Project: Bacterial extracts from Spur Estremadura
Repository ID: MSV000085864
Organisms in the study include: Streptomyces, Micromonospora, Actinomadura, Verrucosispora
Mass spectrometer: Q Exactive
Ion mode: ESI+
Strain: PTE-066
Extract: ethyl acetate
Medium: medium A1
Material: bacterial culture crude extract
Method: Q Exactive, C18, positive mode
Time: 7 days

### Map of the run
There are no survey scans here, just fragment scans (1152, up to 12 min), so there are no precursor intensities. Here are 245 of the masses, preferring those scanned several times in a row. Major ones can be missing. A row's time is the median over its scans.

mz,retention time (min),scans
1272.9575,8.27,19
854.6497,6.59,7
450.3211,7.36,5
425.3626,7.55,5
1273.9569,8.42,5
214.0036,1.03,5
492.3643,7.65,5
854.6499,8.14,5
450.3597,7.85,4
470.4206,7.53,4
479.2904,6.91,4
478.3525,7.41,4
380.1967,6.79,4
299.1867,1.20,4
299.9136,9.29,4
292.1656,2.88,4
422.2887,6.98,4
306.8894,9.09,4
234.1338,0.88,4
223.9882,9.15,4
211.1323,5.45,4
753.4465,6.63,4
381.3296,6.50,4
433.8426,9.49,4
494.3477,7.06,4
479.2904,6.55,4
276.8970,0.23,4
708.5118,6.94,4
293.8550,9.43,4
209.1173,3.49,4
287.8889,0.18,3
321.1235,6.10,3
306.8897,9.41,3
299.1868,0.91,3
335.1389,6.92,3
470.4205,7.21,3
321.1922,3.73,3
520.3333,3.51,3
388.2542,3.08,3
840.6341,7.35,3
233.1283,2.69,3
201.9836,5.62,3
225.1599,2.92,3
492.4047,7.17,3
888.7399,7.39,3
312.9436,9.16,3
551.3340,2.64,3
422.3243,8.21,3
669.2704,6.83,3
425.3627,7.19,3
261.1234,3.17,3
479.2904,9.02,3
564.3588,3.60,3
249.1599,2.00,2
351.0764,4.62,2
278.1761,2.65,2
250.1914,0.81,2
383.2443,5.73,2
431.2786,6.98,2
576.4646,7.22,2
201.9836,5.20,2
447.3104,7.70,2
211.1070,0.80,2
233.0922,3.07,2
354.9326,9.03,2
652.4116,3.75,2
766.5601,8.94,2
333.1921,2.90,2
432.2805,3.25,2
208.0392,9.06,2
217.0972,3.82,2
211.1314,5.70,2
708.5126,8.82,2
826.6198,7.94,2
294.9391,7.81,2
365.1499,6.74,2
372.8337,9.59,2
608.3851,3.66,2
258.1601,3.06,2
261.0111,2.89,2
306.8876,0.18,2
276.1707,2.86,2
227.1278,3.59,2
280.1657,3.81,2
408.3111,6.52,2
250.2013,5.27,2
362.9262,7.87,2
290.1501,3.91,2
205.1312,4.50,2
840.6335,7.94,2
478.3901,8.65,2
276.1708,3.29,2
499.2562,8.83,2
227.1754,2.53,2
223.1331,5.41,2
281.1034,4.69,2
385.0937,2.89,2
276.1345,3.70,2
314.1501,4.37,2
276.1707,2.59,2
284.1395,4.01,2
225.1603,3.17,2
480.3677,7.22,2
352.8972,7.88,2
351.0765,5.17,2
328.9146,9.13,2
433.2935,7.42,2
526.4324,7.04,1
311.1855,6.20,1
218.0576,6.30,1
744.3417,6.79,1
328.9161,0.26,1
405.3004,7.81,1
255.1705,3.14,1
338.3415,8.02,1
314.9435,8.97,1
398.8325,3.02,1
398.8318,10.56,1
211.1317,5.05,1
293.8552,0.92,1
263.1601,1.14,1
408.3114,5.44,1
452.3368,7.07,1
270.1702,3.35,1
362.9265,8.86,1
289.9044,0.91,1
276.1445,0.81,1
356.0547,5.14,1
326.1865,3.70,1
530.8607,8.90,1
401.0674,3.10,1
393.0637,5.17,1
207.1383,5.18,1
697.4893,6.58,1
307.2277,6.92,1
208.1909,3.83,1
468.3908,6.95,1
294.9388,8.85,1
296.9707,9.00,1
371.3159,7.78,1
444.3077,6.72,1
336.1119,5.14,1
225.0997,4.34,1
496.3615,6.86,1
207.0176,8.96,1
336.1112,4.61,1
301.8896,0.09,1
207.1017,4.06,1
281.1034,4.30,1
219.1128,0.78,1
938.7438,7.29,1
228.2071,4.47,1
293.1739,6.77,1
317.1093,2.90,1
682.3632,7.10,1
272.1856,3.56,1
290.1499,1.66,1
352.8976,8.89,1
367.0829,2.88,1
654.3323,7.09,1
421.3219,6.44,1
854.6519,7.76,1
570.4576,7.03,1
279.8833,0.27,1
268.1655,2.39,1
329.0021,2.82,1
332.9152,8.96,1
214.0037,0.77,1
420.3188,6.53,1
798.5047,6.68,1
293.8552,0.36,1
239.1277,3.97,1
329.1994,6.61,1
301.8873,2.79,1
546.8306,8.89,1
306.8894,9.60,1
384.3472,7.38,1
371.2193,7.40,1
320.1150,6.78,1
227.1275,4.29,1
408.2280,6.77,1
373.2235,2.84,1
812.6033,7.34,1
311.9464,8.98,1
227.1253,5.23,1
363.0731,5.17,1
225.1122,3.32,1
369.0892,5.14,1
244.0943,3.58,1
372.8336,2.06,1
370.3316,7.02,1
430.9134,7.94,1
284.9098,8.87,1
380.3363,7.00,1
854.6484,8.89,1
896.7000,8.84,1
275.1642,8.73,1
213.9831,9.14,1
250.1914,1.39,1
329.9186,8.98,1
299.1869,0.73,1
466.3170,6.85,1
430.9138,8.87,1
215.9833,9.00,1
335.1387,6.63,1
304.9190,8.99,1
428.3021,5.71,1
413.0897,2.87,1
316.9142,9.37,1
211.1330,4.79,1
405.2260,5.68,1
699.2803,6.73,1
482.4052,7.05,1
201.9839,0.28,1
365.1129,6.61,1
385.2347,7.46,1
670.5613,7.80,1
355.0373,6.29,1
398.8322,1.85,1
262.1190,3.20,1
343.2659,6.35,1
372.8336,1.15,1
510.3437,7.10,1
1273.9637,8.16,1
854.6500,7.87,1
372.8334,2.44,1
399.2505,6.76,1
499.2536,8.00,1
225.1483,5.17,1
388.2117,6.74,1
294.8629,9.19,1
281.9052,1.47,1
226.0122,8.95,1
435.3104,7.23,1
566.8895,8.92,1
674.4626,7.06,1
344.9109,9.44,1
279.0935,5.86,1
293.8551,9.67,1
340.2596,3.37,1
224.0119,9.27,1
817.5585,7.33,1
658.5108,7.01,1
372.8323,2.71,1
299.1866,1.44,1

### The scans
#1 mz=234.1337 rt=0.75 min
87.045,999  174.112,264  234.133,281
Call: [M+H]+ of C10H19NO5; best candidate, uncertain: 2-[2-acetyloxyethyl(2-hydroxyethyl)amino]ethyl acetate, CC(=O)OCCN(CCO)CCOC(C)=O. Estimated probability 0.64. Likely class: Carboxylic acids and derivatives.
Possible structures for C10H19NO5 [M+H]+ (probability): 2-[2-acetyloxyethyl(2-hydroxyethyl)amino]ethyl acetate, CC(=O)OCCN(CCO)CCOC(C)=O, p=0.64 | other, p=0.36
Fragment ions: 234.133 C10H20NO5+ precursor | 174.112 C8H16NO3+ (C2H4O2 lost) | 87.045 C4H7O2+ (C6H13NO3 lost)

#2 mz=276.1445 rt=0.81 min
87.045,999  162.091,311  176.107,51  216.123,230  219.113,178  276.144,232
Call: Likely 2-[bis(2-acetyloxyethyl)amino]ethyl acetate, CC(=O)OCCN(CCOC(C)=O)CCOC(C)=O (C12H21NO6, [M+H]+). Estimated probability 0.73. Likely class: Carboxylic acids and derivatives.
Possible structures for C12H21NO6 [M+H]+ (probability): 2-[bis(2-acetyloxyethyl)amino]ethyl acetate, CC(=O)OCCN(CCOC(C)=O)CCOC(C)=O, p=0.73 | other, p=0.27
Fragment ions: 276.144 C12H22NO6+ precursor | 216.123 C10H18NO4+ (C2H4O2 lost) | 176.107 C11H14NO+ | 162.091 C10H12NO+ | 87.045 C4H7O2+ (C8H15NO4 lost)

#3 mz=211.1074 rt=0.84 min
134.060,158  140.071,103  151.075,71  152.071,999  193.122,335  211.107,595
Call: [M+H]+ of C10H14N2O3; best candidate, uncertain: CC(=O)NCc1c(CO)cnc(C)c1O. Estimated probability 0.52.
Possible structures for C10H14N2O3 [M+H]+ (probability): CC(=O)NCc1c(CO)cnc(C)c1O, p=0.52 | other, p=0.48
Fragment ions: 211.107 C10H15N2O3+ precursor | 152.071 C8H10NO2+ (C2H5NO lost) | 151.075 C9H11O2+ (CH4N2O lost) | 140.071 C7H10NO2+ (C3H5NO lost) | 134.060 C8H8NO+ (C2H7NO2 lost)

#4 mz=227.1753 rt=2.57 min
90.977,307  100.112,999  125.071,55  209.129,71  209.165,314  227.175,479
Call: [M+H]+ of C12H22N2O2; best candidate, uncertain: 1,8-diazacyclotetradecane-2,7-dione, O=C1CCCCC(=O)NCCCCCCN1. Estimated probability 0.65.
Possible structures for C12H22N2O2 [M+H]+ (probability): 1,8-diazacyclotetradecane-2,7-dione, O=C1CCCCC(=O)NCCCCCCN1, p=0.65 | other, p=0.35
Fragment ions: 227.175 C12H23N2O2+ precursor | 209.165 C12H21N2O+ (H2O lost) | 125.071 C6H9N2O+ (C6H14O lost) | 100.112 C6H14N+ (C6H9NO2 lost)

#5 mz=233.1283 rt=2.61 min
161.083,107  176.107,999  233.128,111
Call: [M+H]+ of C13H16N2O2; best candidate, uncertain: 2-[3-(dimethylamino)propyl]isoindole-1,3-dione, CN(C)CCCN1C(=O)c2ccccc2C1=O. This scan alone may not settle the call. Estimated probability 0.62.
Possible structures for C13H16N2O2 [M+H]+ (probability): 2-[3-(dimethylamino)propyl]isoindole-1,3-dione, CN(C)CCCN1C(=O)c2ccccc2C1=O, p=0.62 | 2-[3-(ethylamino)propyl]isoindole-1,3-dione, CCNCCCN1C(=O)c2ccccc2C1=O, p=0.03 | other, p=0.35
Fragment ions: 233.128 C13H17N2O2+ precursor | 176.107 C11H14NO+ (C2H3NO lost) | 161.083 C10H11NO+•

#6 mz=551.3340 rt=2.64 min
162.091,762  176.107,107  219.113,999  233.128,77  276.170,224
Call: Likely Physostigmine, CNC(=O)Oc1ccc2c(c1)C1(C)CCN(C)C1N2C (C15H21N3O2, [2M+H]+). Estimated probability 0.75. Likely class: Indoles and derivatives. Another ion of the same compound would help confirm this.
Fragment ions: 276.170 C15H22N3O2+ | 233.128 C13H17N2O2+ | 219.113 C12H15N2O2+ | 176.107 C11H14NO+ | 162.091 C10H12NO+

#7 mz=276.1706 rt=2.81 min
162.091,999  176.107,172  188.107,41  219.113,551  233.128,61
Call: [M+H]+ of Physostigmine (C15H21N3O2); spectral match. CN=C(O)Oc1ccc2c(c1)C1(C)CCN(C)C1N2C. Belongs to Organoheterocyclic compounds / Indoles and derivatives.
Fragment ions: 233.128 C13H17N2O2+ (C2H5N lost) | 219.113 C12H15N2O2+ (C3H7N lost) | 188.107 C12H14NO+ (C3H8N2O lost) | 176.107 C11H14NO+ (C4H8N2O lost) | 162.091 C10H12NO+ (C5H10N2O lost)

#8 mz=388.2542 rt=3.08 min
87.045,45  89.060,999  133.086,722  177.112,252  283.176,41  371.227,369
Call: Best structure, with high confidence: Octaethylene glycol, OCCOCCOCCOCCOCCOCCOCCOCCO (C16H34O9, [M+NH4]+). Estimated probability 0.91. Likely class: Organooxygen compounds.
Possible structures for C16H34O9 [M+NH4]+ (probability): Octaethylene glycol, OCCOCCOCCOCCOCCOCCOCCOCCO, p=0.91 | other, p=0.09
Fragment ions: 371.227 C16H35O9+ (NH3 lost) | 283.176 C12H27O7+ (C4H11NO2 lost) | 177.112 C8H17O4+ | 133.086 C6H13O3+ | 89.060 C4H9O2+ | 87.045 C4H7O2+

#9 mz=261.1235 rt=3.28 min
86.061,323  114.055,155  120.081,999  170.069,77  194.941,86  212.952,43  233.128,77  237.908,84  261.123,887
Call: C14H16N2O3, [M+H]+: cyclo(Phe-4-Hyp) or an isomer (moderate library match). O=C1NC(Cc2ccccc2)C(=O)N2CC(O)CC12 Could also be cyclo(-L-Phe-D-6-Hyp) (O=C1C(Cc2ccccc2)NC(=O)C2(O)CCCN12).
Fragment ions: 261.123 C14H17N2O3+ precursor | 233.128 C13H17N2O2+ (CO lost) | 120.081 C8H10N+ (C6H7NO3 lost) | 114.055 C5H8NO2+ (C9H9NO lost)

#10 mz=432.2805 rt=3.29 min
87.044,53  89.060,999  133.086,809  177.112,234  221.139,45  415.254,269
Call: Likely Nonaethylene glycol, OCCOCCOCCOCCOCCOCCOCCOCCOCCO (C18H38O10, [M+NH4]+). Estimated probability 0.88. Likely class: Organooxygen compounds.
Possible structures for C18H38O10 [M+NH4]+ (probability): Nonaethylene glycol, OCCOCCOCCOCCOCCOCCOCCOCCOCCO, p=0.88 | other, p=0.12
Fragment ions: 415.254 C18H39O10+ (NH3 lost) | 221.139 C10H21O5+ | 177.112 C8H17O4+ | 133.086 C6H13O3+ | 89.060 C4H9O2+ | 87.044 C4H7O2+

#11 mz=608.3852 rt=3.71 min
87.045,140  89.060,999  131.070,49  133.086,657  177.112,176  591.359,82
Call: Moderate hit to HO-PEG13-OH, OCCOCCOCCOCCOCCOCCOCCOCCOCCOCCOCCOCCOCCO; C26H54O14 as [M+NH4]+. The formula is firmer than the structure.
Fragment ions: 177.112 C8H17O4+ | 133.086 C6H13O3+ | 89.060 C4H9O2+ | 87.045 C4H7O2+

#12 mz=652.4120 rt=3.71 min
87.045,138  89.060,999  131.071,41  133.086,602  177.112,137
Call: Formula C28H58O15, ion [M+NH4]+. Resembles HO-PEG14-OH (OCCOCCOCCOCCOCCOCCOCCOCCOCCOCCOCCOCCOCCOCCO) but not peak for peak; possibly an isomer.
Fragment ions: 177.112 C8H17O4+ | 133.086 C6H13O3+ | 131.071 C6H11O3+ | 89.060 C4H9O2+ | 87.045 C4H7O2+

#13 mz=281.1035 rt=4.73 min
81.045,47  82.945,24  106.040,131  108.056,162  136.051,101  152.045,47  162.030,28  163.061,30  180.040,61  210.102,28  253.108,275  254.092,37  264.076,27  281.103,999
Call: [M+H]+ of C15H12N4O2; best candidate, uncertain: O=c1[nH]c(=Cc2cnc[nH]2)c(=O)[nH]c1=Cc1ccccc1. Estimated probability 0.54.
Possible structures for C15H12N4O2 [M+H]+ (probability): O=c1[nH]c(=Cc2cnc[nH]2)c(=O)[nH]c1=Cc1ccccc1, p=0.54 | O=c1[nH]c(=Cc2ncc[nH]2)c(=O)[nH]c1=Cc1ccccc1, p=0.11 | other, p=0.35
Fragment ions: 281.103 C15H13N4O2+ precursor | 264.076 C15H10N3O2+ (NH3 lost) | 254.092 C14H12N3O2+ (HCN lost) | 253.108 C14H13N4O+ (CO lost) | 210.102 C13H12N3+ (C2HNO2 lost) | 163.061 C7H7N4O+ (C8H6O lost) | 162.030 C7H4N3O2+ (C8H9N lost) | 152.045 C6H6N3O2+ (C9H7N lost) | 136.051 C6H6N3O+ (C9H7NO lost) | 108.056 C5H6N3+ (C10H7NO2 lost) | 106.040 C5H4N3+ (C10H9NO2 lost) | 81.045 C4H5N2+

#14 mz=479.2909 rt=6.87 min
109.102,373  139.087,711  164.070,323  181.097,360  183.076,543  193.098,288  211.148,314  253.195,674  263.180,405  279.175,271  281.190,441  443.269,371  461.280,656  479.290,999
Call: Level 3: C29H38N2O4 | [M+H]+ | Ikarugamycin or isomer | Oc1c2[nH]c(O)c1C(=O)C=CC1CC3C(C=CC4C(CC)C(C)CC43)C1CC=CC(=O)NCCC2.
Fragment ions: 479.290 C29H39N2O4+ precursor | 461.280 C29H37N2O3+ (H2O lost) | 281.190 C20H25O+ (C9H14N2O3 lost) | 279.175 C20H23O+ | 263.180 C20H23+ | 253.195 C19H25+ | 211.148 C16H19+ | 183.076 C8H11N2O3+ | 181.097 C9H13N2O2+ | 164.070 C9H10NO2+ | 139.087 C7H11N2O+ | 109.102 C8H13+

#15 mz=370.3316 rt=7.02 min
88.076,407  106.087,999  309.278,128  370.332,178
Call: Likely the lipid FA 18:1 amide of diethanolamine (C22H43NO3, [M+H]+). Estimated probability 0.77.
Fragment ions: 370.332 C22H44NO3+ precursor | 309.278 C20H37O2+ (C2H7NO lost) | 106.087 C4H12NO2+ | 88.076 C4H10NO+

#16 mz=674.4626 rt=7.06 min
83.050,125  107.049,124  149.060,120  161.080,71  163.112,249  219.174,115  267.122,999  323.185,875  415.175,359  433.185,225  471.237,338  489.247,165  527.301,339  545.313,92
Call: Likely CC(C)(C)c1cc(CCC(=O)OCC(CO)(CO)COC(=O)CCc2cc(C(C)(C)C)c(O)c(C(C)(C)C)c2)cc(C(C)(C)C)c1O (C39H60O8, [M+NH4]+). Estimated probability 0.77. Likely class: Benzene and substituted derivatives.
Possible structures for C39H60O8 [M+NH4]+ (probability): CC(C)(C)c1cc(CCC(=O)OCC(CO)(CO)COC(=O)CCc2cc(C(C)(C)C)c(O)c(C(C)(C)C)c2)cc(C(C)(C)C)c1O, p=0.77 | other, p=0.23
Fragment ions: 545.313 C31H45O8+ (C8H19N lost) | 489.247 C27H37O8+ (C12H27N lost) | 433.185 C23H29O8+ | 323.185 C18H27O5+ | 267.122 C14H19O5+ | 219.174 C15H23O+ | 163.112 C11H15O+ | 161.080 C7H13O4+ | 149.060 C9H9O2+ | 107.049 C7H7O+ hydroxybenzyl | 83.050 C5H7O+

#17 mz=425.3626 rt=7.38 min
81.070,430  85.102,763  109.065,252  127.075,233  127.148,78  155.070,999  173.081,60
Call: Likely DINCH, CC(C)CCCCCCOC(=O)C1CCCCC1C(=O)OCCCCCCC(C)C (C26H48O4, [M+H]+). Estimated probability 0.82. Likely class: Fatty Acyls.
Possible structures for C26H48O4 [M+H]+ (probability): DINCH, CC(C)CCCCCCOC(=O)C1CCCCC1C(=O)OCCCCCCC(C)C, p=0.82 | dinonyl cyclohexane-1,2-dicarboxylate, CCCCCCCCCOC(=O)C1CCCCC1C(=O)OCCCCCCCCC, p=0.04 | other, p=0.14
Fragment ions: 173.081 C8H13O4+ | 155.070 C8H11O3+ | 127.148 C9H19+ | 127.075 C7H11O2+ | 109.065 C7H9O+ | 85.102 C6H13+ | 81.070 C6H9+

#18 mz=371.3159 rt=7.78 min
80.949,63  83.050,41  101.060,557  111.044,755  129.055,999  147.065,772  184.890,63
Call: Tentative: Di(2-ethylhexyl) adipate (C22H42O4, [M+H]+), CCCCC(CC)COC(=O)CCCCC(=O)OCC(CC)CCCC, or a close isomer.
Fragment ions: 147.065 C6H11O4+ | 129.055 C6H9O3+ | 111.044 C6H7O2+ | 101.060 C5H9O2+ | 83.050 C5H7O+

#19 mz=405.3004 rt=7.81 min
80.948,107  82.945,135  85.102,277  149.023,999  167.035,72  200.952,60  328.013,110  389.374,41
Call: [M+H]+ of C25H40O4; a weak lead is 2-O-(6-methylheptyl) 1-O-nonyl benzene-1,2-dicarboxylate, CCCCCCCCCOC(=O)c1ccccc1C(=O)OCCCCCC(C)C or something close to it. Estimated probability 0.52. Likely class: Benzene and substituted derivatives.
Fragment ions: 167.035 C8H7O4+ | 149.023 C8H5O3+ | 85.102 C6H13+

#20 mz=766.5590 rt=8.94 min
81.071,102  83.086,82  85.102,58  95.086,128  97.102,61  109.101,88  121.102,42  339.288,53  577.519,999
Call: Level 3: PG 34:1 | C40H77O10P | [M+NH4]+.
Fragment ions: 577.519 C37H69O4+ | 339.288 C21H39O3+ | 121.102 C9H13+ | 109.101 C8H13+ | 97.102 C7H13+ | 95.086 C7H11+ | 85.102 C6H13+ | 83.086 C6H11+ | 81.071 C6H9+

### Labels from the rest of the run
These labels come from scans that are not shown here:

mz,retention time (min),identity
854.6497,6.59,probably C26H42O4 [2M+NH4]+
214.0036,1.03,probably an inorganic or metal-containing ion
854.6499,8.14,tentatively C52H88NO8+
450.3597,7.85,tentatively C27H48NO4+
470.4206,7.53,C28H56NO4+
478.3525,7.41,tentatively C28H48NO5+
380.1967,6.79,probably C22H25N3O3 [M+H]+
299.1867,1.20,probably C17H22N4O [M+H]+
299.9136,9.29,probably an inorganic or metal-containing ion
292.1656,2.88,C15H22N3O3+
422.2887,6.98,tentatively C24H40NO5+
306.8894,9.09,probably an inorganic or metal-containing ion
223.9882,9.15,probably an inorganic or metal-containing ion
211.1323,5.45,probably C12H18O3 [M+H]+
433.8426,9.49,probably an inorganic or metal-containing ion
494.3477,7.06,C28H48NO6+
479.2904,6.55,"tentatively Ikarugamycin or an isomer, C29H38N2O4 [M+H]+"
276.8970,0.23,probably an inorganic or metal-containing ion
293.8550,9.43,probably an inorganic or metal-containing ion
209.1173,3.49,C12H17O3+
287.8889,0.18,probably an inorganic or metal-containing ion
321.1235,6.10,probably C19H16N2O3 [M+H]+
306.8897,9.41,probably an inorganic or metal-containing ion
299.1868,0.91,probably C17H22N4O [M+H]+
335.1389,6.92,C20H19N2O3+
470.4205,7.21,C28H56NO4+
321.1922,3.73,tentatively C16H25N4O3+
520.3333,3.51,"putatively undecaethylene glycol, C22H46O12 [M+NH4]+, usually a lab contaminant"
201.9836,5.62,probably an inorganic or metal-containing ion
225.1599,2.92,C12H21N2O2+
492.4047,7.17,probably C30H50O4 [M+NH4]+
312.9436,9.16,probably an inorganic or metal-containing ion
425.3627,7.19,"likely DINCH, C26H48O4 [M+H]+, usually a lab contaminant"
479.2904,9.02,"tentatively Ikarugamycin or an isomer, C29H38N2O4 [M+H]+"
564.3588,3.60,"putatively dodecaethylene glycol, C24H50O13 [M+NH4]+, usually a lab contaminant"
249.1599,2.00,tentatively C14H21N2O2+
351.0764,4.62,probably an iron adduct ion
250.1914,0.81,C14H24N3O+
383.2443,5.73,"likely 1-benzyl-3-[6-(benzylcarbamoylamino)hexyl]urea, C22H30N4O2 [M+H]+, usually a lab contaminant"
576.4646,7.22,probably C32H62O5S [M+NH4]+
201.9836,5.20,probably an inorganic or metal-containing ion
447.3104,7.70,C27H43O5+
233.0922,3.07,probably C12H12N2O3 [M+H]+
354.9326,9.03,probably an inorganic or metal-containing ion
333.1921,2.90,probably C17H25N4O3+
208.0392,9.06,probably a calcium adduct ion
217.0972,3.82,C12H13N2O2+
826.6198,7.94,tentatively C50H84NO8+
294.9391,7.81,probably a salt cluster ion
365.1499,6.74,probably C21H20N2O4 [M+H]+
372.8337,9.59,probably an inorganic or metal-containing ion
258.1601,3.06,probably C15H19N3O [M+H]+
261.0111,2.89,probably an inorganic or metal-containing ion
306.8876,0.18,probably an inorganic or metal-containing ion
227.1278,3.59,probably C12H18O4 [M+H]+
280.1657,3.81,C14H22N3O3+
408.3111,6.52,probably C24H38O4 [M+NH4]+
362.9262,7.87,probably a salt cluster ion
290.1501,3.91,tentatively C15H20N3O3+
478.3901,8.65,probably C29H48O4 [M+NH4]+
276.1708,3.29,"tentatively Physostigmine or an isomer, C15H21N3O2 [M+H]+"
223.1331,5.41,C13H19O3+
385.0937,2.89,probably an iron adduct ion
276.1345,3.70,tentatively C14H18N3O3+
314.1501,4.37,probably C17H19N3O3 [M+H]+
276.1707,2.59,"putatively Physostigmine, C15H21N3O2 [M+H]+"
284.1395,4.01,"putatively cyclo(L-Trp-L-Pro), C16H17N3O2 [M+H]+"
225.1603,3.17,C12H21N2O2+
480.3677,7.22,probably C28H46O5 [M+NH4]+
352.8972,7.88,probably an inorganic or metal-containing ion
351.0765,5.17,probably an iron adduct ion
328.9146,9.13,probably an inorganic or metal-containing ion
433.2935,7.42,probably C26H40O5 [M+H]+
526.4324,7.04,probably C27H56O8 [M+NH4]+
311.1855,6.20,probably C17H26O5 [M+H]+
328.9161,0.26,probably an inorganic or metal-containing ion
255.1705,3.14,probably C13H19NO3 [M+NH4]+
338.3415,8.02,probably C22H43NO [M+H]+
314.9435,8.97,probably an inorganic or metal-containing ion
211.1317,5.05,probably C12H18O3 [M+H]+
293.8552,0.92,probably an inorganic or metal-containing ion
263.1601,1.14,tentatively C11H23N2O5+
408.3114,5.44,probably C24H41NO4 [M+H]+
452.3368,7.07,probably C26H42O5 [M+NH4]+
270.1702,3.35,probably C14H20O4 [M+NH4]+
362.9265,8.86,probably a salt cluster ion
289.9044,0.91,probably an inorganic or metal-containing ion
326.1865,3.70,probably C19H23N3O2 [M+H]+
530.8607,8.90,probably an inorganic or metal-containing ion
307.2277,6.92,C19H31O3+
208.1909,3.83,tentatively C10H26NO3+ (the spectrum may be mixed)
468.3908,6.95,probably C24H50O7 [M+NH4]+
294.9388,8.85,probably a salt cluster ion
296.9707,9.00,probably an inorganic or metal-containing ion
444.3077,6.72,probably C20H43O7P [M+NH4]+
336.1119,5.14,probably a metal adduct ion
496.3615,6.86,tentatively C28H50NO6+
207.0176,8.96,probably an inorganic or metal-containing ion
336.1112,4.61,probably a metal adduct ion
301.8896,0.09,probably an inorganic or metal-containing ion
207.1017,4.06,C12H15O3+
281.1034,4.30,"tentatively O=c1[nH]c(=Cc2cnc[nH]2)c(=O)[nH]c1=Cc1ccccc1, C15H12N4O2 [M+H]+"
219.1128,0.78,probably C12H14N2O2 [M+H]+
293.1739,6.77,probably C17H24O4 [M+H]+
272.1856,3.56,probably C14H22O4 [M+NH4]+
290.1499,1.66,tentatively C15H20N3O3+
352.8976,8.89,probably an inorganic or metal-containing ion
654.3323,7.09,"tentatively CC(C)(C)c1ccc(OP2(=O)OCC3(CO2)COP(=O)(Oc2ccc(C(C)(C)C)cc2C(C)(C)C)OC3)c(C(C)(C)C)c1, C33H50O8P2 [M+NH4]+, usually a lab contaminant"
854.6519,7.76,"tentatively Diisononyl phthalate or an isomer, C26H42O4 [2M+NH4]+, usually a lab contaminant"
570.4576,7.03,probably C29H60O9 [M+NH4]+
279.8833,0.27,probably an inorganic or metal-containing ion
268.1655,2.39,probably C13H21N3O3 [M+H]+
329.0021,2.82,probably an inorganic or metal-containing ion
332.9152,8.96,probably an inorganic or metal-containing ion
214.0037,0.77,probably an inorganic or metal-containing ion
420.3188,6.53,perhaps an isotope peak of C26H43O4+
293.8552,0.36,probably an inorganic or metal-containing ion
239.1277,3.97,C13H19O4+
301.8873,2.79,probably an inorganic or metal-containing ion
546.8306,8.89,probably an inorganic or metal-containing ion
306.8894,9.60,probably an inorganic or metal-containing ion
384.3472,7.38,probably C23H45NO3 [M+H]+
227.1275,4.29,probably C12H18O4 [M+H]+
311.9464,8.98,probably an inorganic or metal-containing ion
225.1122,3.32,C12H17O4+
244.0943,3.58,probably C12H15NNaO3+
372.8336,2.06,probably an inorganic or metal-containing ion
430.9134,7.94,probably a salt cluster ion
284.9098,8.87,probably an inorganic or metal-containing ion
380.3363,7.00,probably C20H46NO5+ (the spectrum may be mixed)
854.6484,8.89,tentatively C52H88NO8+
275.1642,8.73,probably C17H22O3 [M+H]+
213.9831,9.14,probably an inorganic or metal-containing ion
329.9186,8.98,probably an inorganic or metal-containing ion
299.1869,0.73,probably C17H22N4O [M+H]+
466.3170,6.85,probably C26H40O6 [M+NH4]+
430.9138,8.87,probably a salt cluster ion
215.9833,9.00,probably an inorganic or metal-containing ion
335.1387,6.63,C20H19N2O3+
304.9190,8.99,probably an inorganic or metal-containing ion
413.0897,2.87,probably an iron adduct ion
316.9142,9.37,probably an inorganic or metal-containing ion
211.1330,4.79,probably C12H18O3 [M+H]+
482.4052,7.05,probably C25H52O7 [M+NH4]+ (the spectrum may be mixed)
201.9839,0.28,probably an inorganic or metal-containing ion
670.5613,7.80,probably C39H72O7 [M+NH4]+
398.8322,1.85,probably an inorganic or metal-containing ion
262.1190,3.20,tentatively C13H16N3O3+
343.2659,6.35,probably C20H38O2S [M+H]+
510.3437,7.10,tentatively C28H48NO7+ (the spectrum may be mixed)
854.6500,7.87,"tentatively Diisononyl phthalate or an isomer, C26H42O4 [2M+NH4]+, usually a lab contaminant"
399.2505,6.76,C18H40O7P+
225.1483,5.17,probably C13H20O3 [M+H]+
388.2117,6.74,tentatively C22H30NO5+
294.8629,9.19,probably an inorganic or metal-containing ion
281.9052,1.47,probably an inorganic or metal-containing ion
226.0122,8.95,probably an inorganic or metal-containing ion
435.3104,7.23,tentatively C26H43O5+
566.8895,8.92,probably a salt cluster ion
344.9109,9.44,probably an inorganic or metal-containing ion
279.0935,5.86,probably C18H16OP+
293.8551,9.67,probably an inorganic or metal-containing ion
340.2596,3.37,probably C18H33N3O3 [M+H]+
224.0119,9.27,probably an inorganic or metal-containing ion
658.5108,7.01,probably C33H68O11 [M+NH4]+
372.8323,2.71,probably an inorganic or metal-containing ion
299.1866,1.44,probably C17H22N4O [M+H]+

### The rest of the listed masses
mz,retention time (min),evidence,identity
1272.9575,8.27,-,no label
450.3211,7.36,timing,probably [M+NH4]+ of the molecule that gives 433.2935 (C26H40O5)
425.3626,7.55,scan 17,"likely DINCH, C26H48O4 [M+H]+, usually a lab contaminant"
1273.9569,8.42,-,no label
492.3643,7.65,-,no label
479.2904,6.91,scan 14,"tentatively Ikarugamycin or an isomer, C29H38N2O4 [M+H]+"
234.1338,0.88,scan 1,"tentatively 2-[2-acetyloxyethyl(2-hydroxyethyl)amino]ethyl acetate, C10H19NO5 [M+H]+"
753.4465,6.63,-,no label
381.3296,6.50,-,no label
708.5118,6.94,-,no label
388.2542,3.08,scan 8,"Octaethylene glycol, C16H34O9 [M+NH4]+, usually a lab contaminant"
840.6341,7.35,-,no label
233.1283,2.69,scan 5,"tentatively 2-[3-(dimethylamino)propyl]isoindole-1,3-dione, C13H16N2O2 [M+H]+"
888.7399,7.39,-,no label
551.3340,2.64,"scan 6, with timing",probably [2M+H]+ of the molecule that gives 276.1707 (putatively Physostigmine)
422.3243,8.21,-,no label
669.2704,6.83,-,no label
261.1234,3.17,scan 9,"tentatively cyclo(Phe-4-Hyp) or an isomer, C14H16N2O3 [M+H]+"
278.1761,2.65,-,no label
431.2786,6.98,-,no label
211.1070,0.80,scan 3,"tentatively CC(=O)NCc1c(CO)cnc(C)c1O, C10H14N2O3 [M+H]+"
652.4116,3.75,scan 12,"tentatively HO-PEG14-OH or an isomer, C28H58O15 [M+NH4]+, usually a lab contaminant"
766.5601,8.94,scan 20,"PG 34:1 or its isomer BMP, C40H77O10P [M+NH4]+"
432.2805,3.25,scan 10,"likely Nonaethylene glycol, C18H38O10 [M+NH4]+, usually a lab contaminant"
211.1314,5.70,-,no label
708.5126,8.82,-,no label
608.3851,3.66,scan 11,"tentatively HO-PEG13-OH or an isomer, C26H54O14 [M+NH4]+, usually a lab contaminant"
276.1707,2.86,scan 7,"putatively Physostigmine, C15H21N3O2 [M+H]+"
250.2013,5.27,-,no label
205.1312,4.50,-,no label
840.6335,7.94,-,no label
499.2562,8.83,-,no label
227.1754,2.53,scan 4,"tentatively 1,8-diazacyclotetradecane-2,7-dione, C12H22N2O2 [M+H]+, usually a lab contaminant"
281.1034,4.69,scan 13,"tentatively O=c1[nH]c(=Cc2cnc[nH]2)c(=O)[nH]c1=Cc1ccccc1, C15H12N4O2 [M+H]+"
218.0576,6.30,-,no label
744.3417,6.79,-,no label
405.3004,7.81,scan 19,"tentatively 2-O-(6-methylheptyl) 1-O-nonyl benzene-1,2-dicarboxylate or an isomer, C25H40O4 [M+H]+, usually a lab contaminant"
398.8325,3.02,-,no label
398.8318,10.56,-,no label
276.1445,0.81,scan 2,"likely 2-[bis(2-acetyloxyethyl)amino]ethyl acetate, C12H21NO6 [M+H]+, usually a lab contaminant"
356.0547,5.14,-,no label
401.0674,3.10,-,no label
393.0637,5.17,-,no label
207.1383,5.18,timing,probably [M+H-H2O]+ of the molecule that gives 225.1483 (C13H20O3)
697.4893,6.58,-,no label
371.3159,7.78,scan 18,"tentatively Di(2-ethylhexyl) adipate or an isomer, C22H42O4 [M+H]+, usually a lab contaminant"
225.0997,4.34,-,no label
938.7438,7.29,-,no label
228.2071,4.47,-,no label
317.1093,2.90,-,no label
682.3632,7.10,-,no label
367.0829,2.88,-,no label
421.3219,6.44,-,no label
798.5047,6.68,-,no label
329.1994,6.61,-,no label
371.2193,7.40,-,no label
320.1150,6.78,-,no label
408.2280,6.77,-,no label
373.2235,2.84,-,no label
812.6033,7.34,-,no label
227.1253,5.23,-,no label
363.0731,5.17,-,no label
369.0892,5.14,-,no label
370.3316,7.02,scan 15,"likely FA 18:1 amide of diethanolamine, C22H43NO3 [M+H]+, usually a lab contaminant"
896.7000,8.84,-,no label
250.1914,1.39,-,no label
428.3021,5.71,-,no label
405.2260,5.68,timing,"probably [M+Na]+ of the molecule that gives 383.2443 (C22H30N4O2), usually a lab contaminant"
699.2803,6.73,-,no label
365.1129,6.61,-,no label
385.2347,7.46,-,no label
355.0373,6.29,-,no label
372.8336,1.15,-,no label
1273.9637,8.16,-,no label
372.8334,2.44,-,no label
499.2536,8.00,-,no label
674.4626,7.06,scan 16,"likely CC(C)(C)c1cc(CCC(=O)OCC(CO)(CO)COC(=O)CCc2cc(C(C)(C)C)c(O)c(C(C)(C)C)c2)cc(C(C)(C)C)c1O, C39H60O8 [M+NH4]+, usually a lab contaminant"
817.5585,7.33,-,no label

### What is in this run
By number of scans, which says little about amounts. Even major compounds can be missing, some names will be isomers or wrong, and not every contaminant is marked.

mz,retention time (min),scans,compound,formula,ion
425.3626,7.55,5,"likely DINCH, usually a lab contaminant",C26H48O4,[M+H]+
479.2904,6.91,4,tentatively Ikarugamycin or an isomer,C29H38N2O4,[M+H]+
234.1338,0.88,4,tentatively 2-[2-acetyloxyethyl(2-hydroxyethyl)amino]ethyl acetate,C10H19NO5,[M+H]+
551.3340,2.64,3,putatively Physostigmine,C15H21N3O2,probably [2M+H]+
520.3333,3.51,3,"putatively undecaethylene glycol, usually a lab contaminant",C22H46O12,[M+NH4]+
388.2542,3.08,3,"Octaethylene glycol, usually a lab contaminant",C16H34O9,[M+NH4]+
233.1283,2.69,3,"tentatively 2-[3-(dimethylamino)propyl]isoindole-1,3-dione",C13H16N2O2,[M+H]+
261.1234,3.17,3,tentatively cyclo(Phe-4-Hyp) or an isomer,C14H16N2O3,[M+H]+
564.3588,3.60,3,"putatively dodecaethylene glycol, usually a lab contaminant",C24H50O13,[M+NH4]+
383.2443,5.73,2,"likely 1-benzyl-3-[6-(benzylcarbamoylamino)hexyl]urea, usually a lab contaminant",C22H30N4O2,[M+H]+
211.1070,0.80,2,tentatively CC(=O)NCc1c(CO)cnc(C)c1O,C10H14N2O3,[M+H]+
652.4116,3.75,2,"tentatively HO-PEG14-OH or an isomer, usually a lab contaminant",C28H58O15,[M+NH4]+
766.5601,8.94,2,PG 34:1 or its isomer BMP,C40H77O10P,[M+NH4]+
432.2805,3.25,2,"likely Nonaethylene glycol, usually a lab contaminant",C18H38O10,[M+NH4]+
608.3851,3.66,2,"tentatively HO-PEG13-OH or an isomer, usually a lab contaminant",C26H54O14,[M+NH4]+
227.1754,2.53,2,"tentatively 1,8-diazacyclotetradecane-2,7-dione, usually a lab contaminant",C12H22N2O2,[M+H]+
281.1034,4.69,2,tentatively O=c1[nH]c(=Cc2cnc[nH]2)c(=O)[nH]c1=Cc1ccccc1,C15H12N4O2,[M+H]+
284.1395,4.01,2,putatively cyclo(L-Trp-L-Pro),C16H17N3O2,[M+H]+
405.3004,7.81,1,"tentatively 2-O-(6-methylheptyl) 1-O-nonyl benzene-1,2-dicarboxylate or an isomer, usually a lab contaminant",C25H40O4,[M+H]+
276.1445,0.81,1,"likely 2-[bis(2-acetyloxyethyl)amino]ethyl acetate, usually a lab contaminant",C12H21NO6,[M+H]+
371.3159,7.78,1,"tentatively Di(2-ethylhexyl) adipate or an isomer, usually a lab contaminant",C22H42O4,[M+H]+
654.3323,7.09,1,"tentatively CC(C)(C)c1ccc(OP2(=O)OCC3(CO2)COP(=O)(Oc2ccc(C(C)(C)C)cc2C(C)(C)C)OC3)c(C(C)(C)C)c1, usually a lab contaminant",C33H50O8P2,[M+NH4]+
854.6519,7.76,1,"tentatively Diisononyl phthalate or an isomer, usually a lab contaminant",C26H42O4,[2M+NH4]+
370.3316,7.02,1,"likely FA 18:1 amide of diethanolamine, usually a lab contaminant",C22H43NO3,[M+H]+
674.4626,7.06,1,"likely CC(C)(C)c1cc(CCC(=O)OCC(CO)(CO)COC(=O)CCc2cc(C(C)(C)C)c(O)c(C(C)(C)C)c2)cc(C(C)(C)C)c1O, usually a lab contaminant",C39H60O8,[M+NH4]+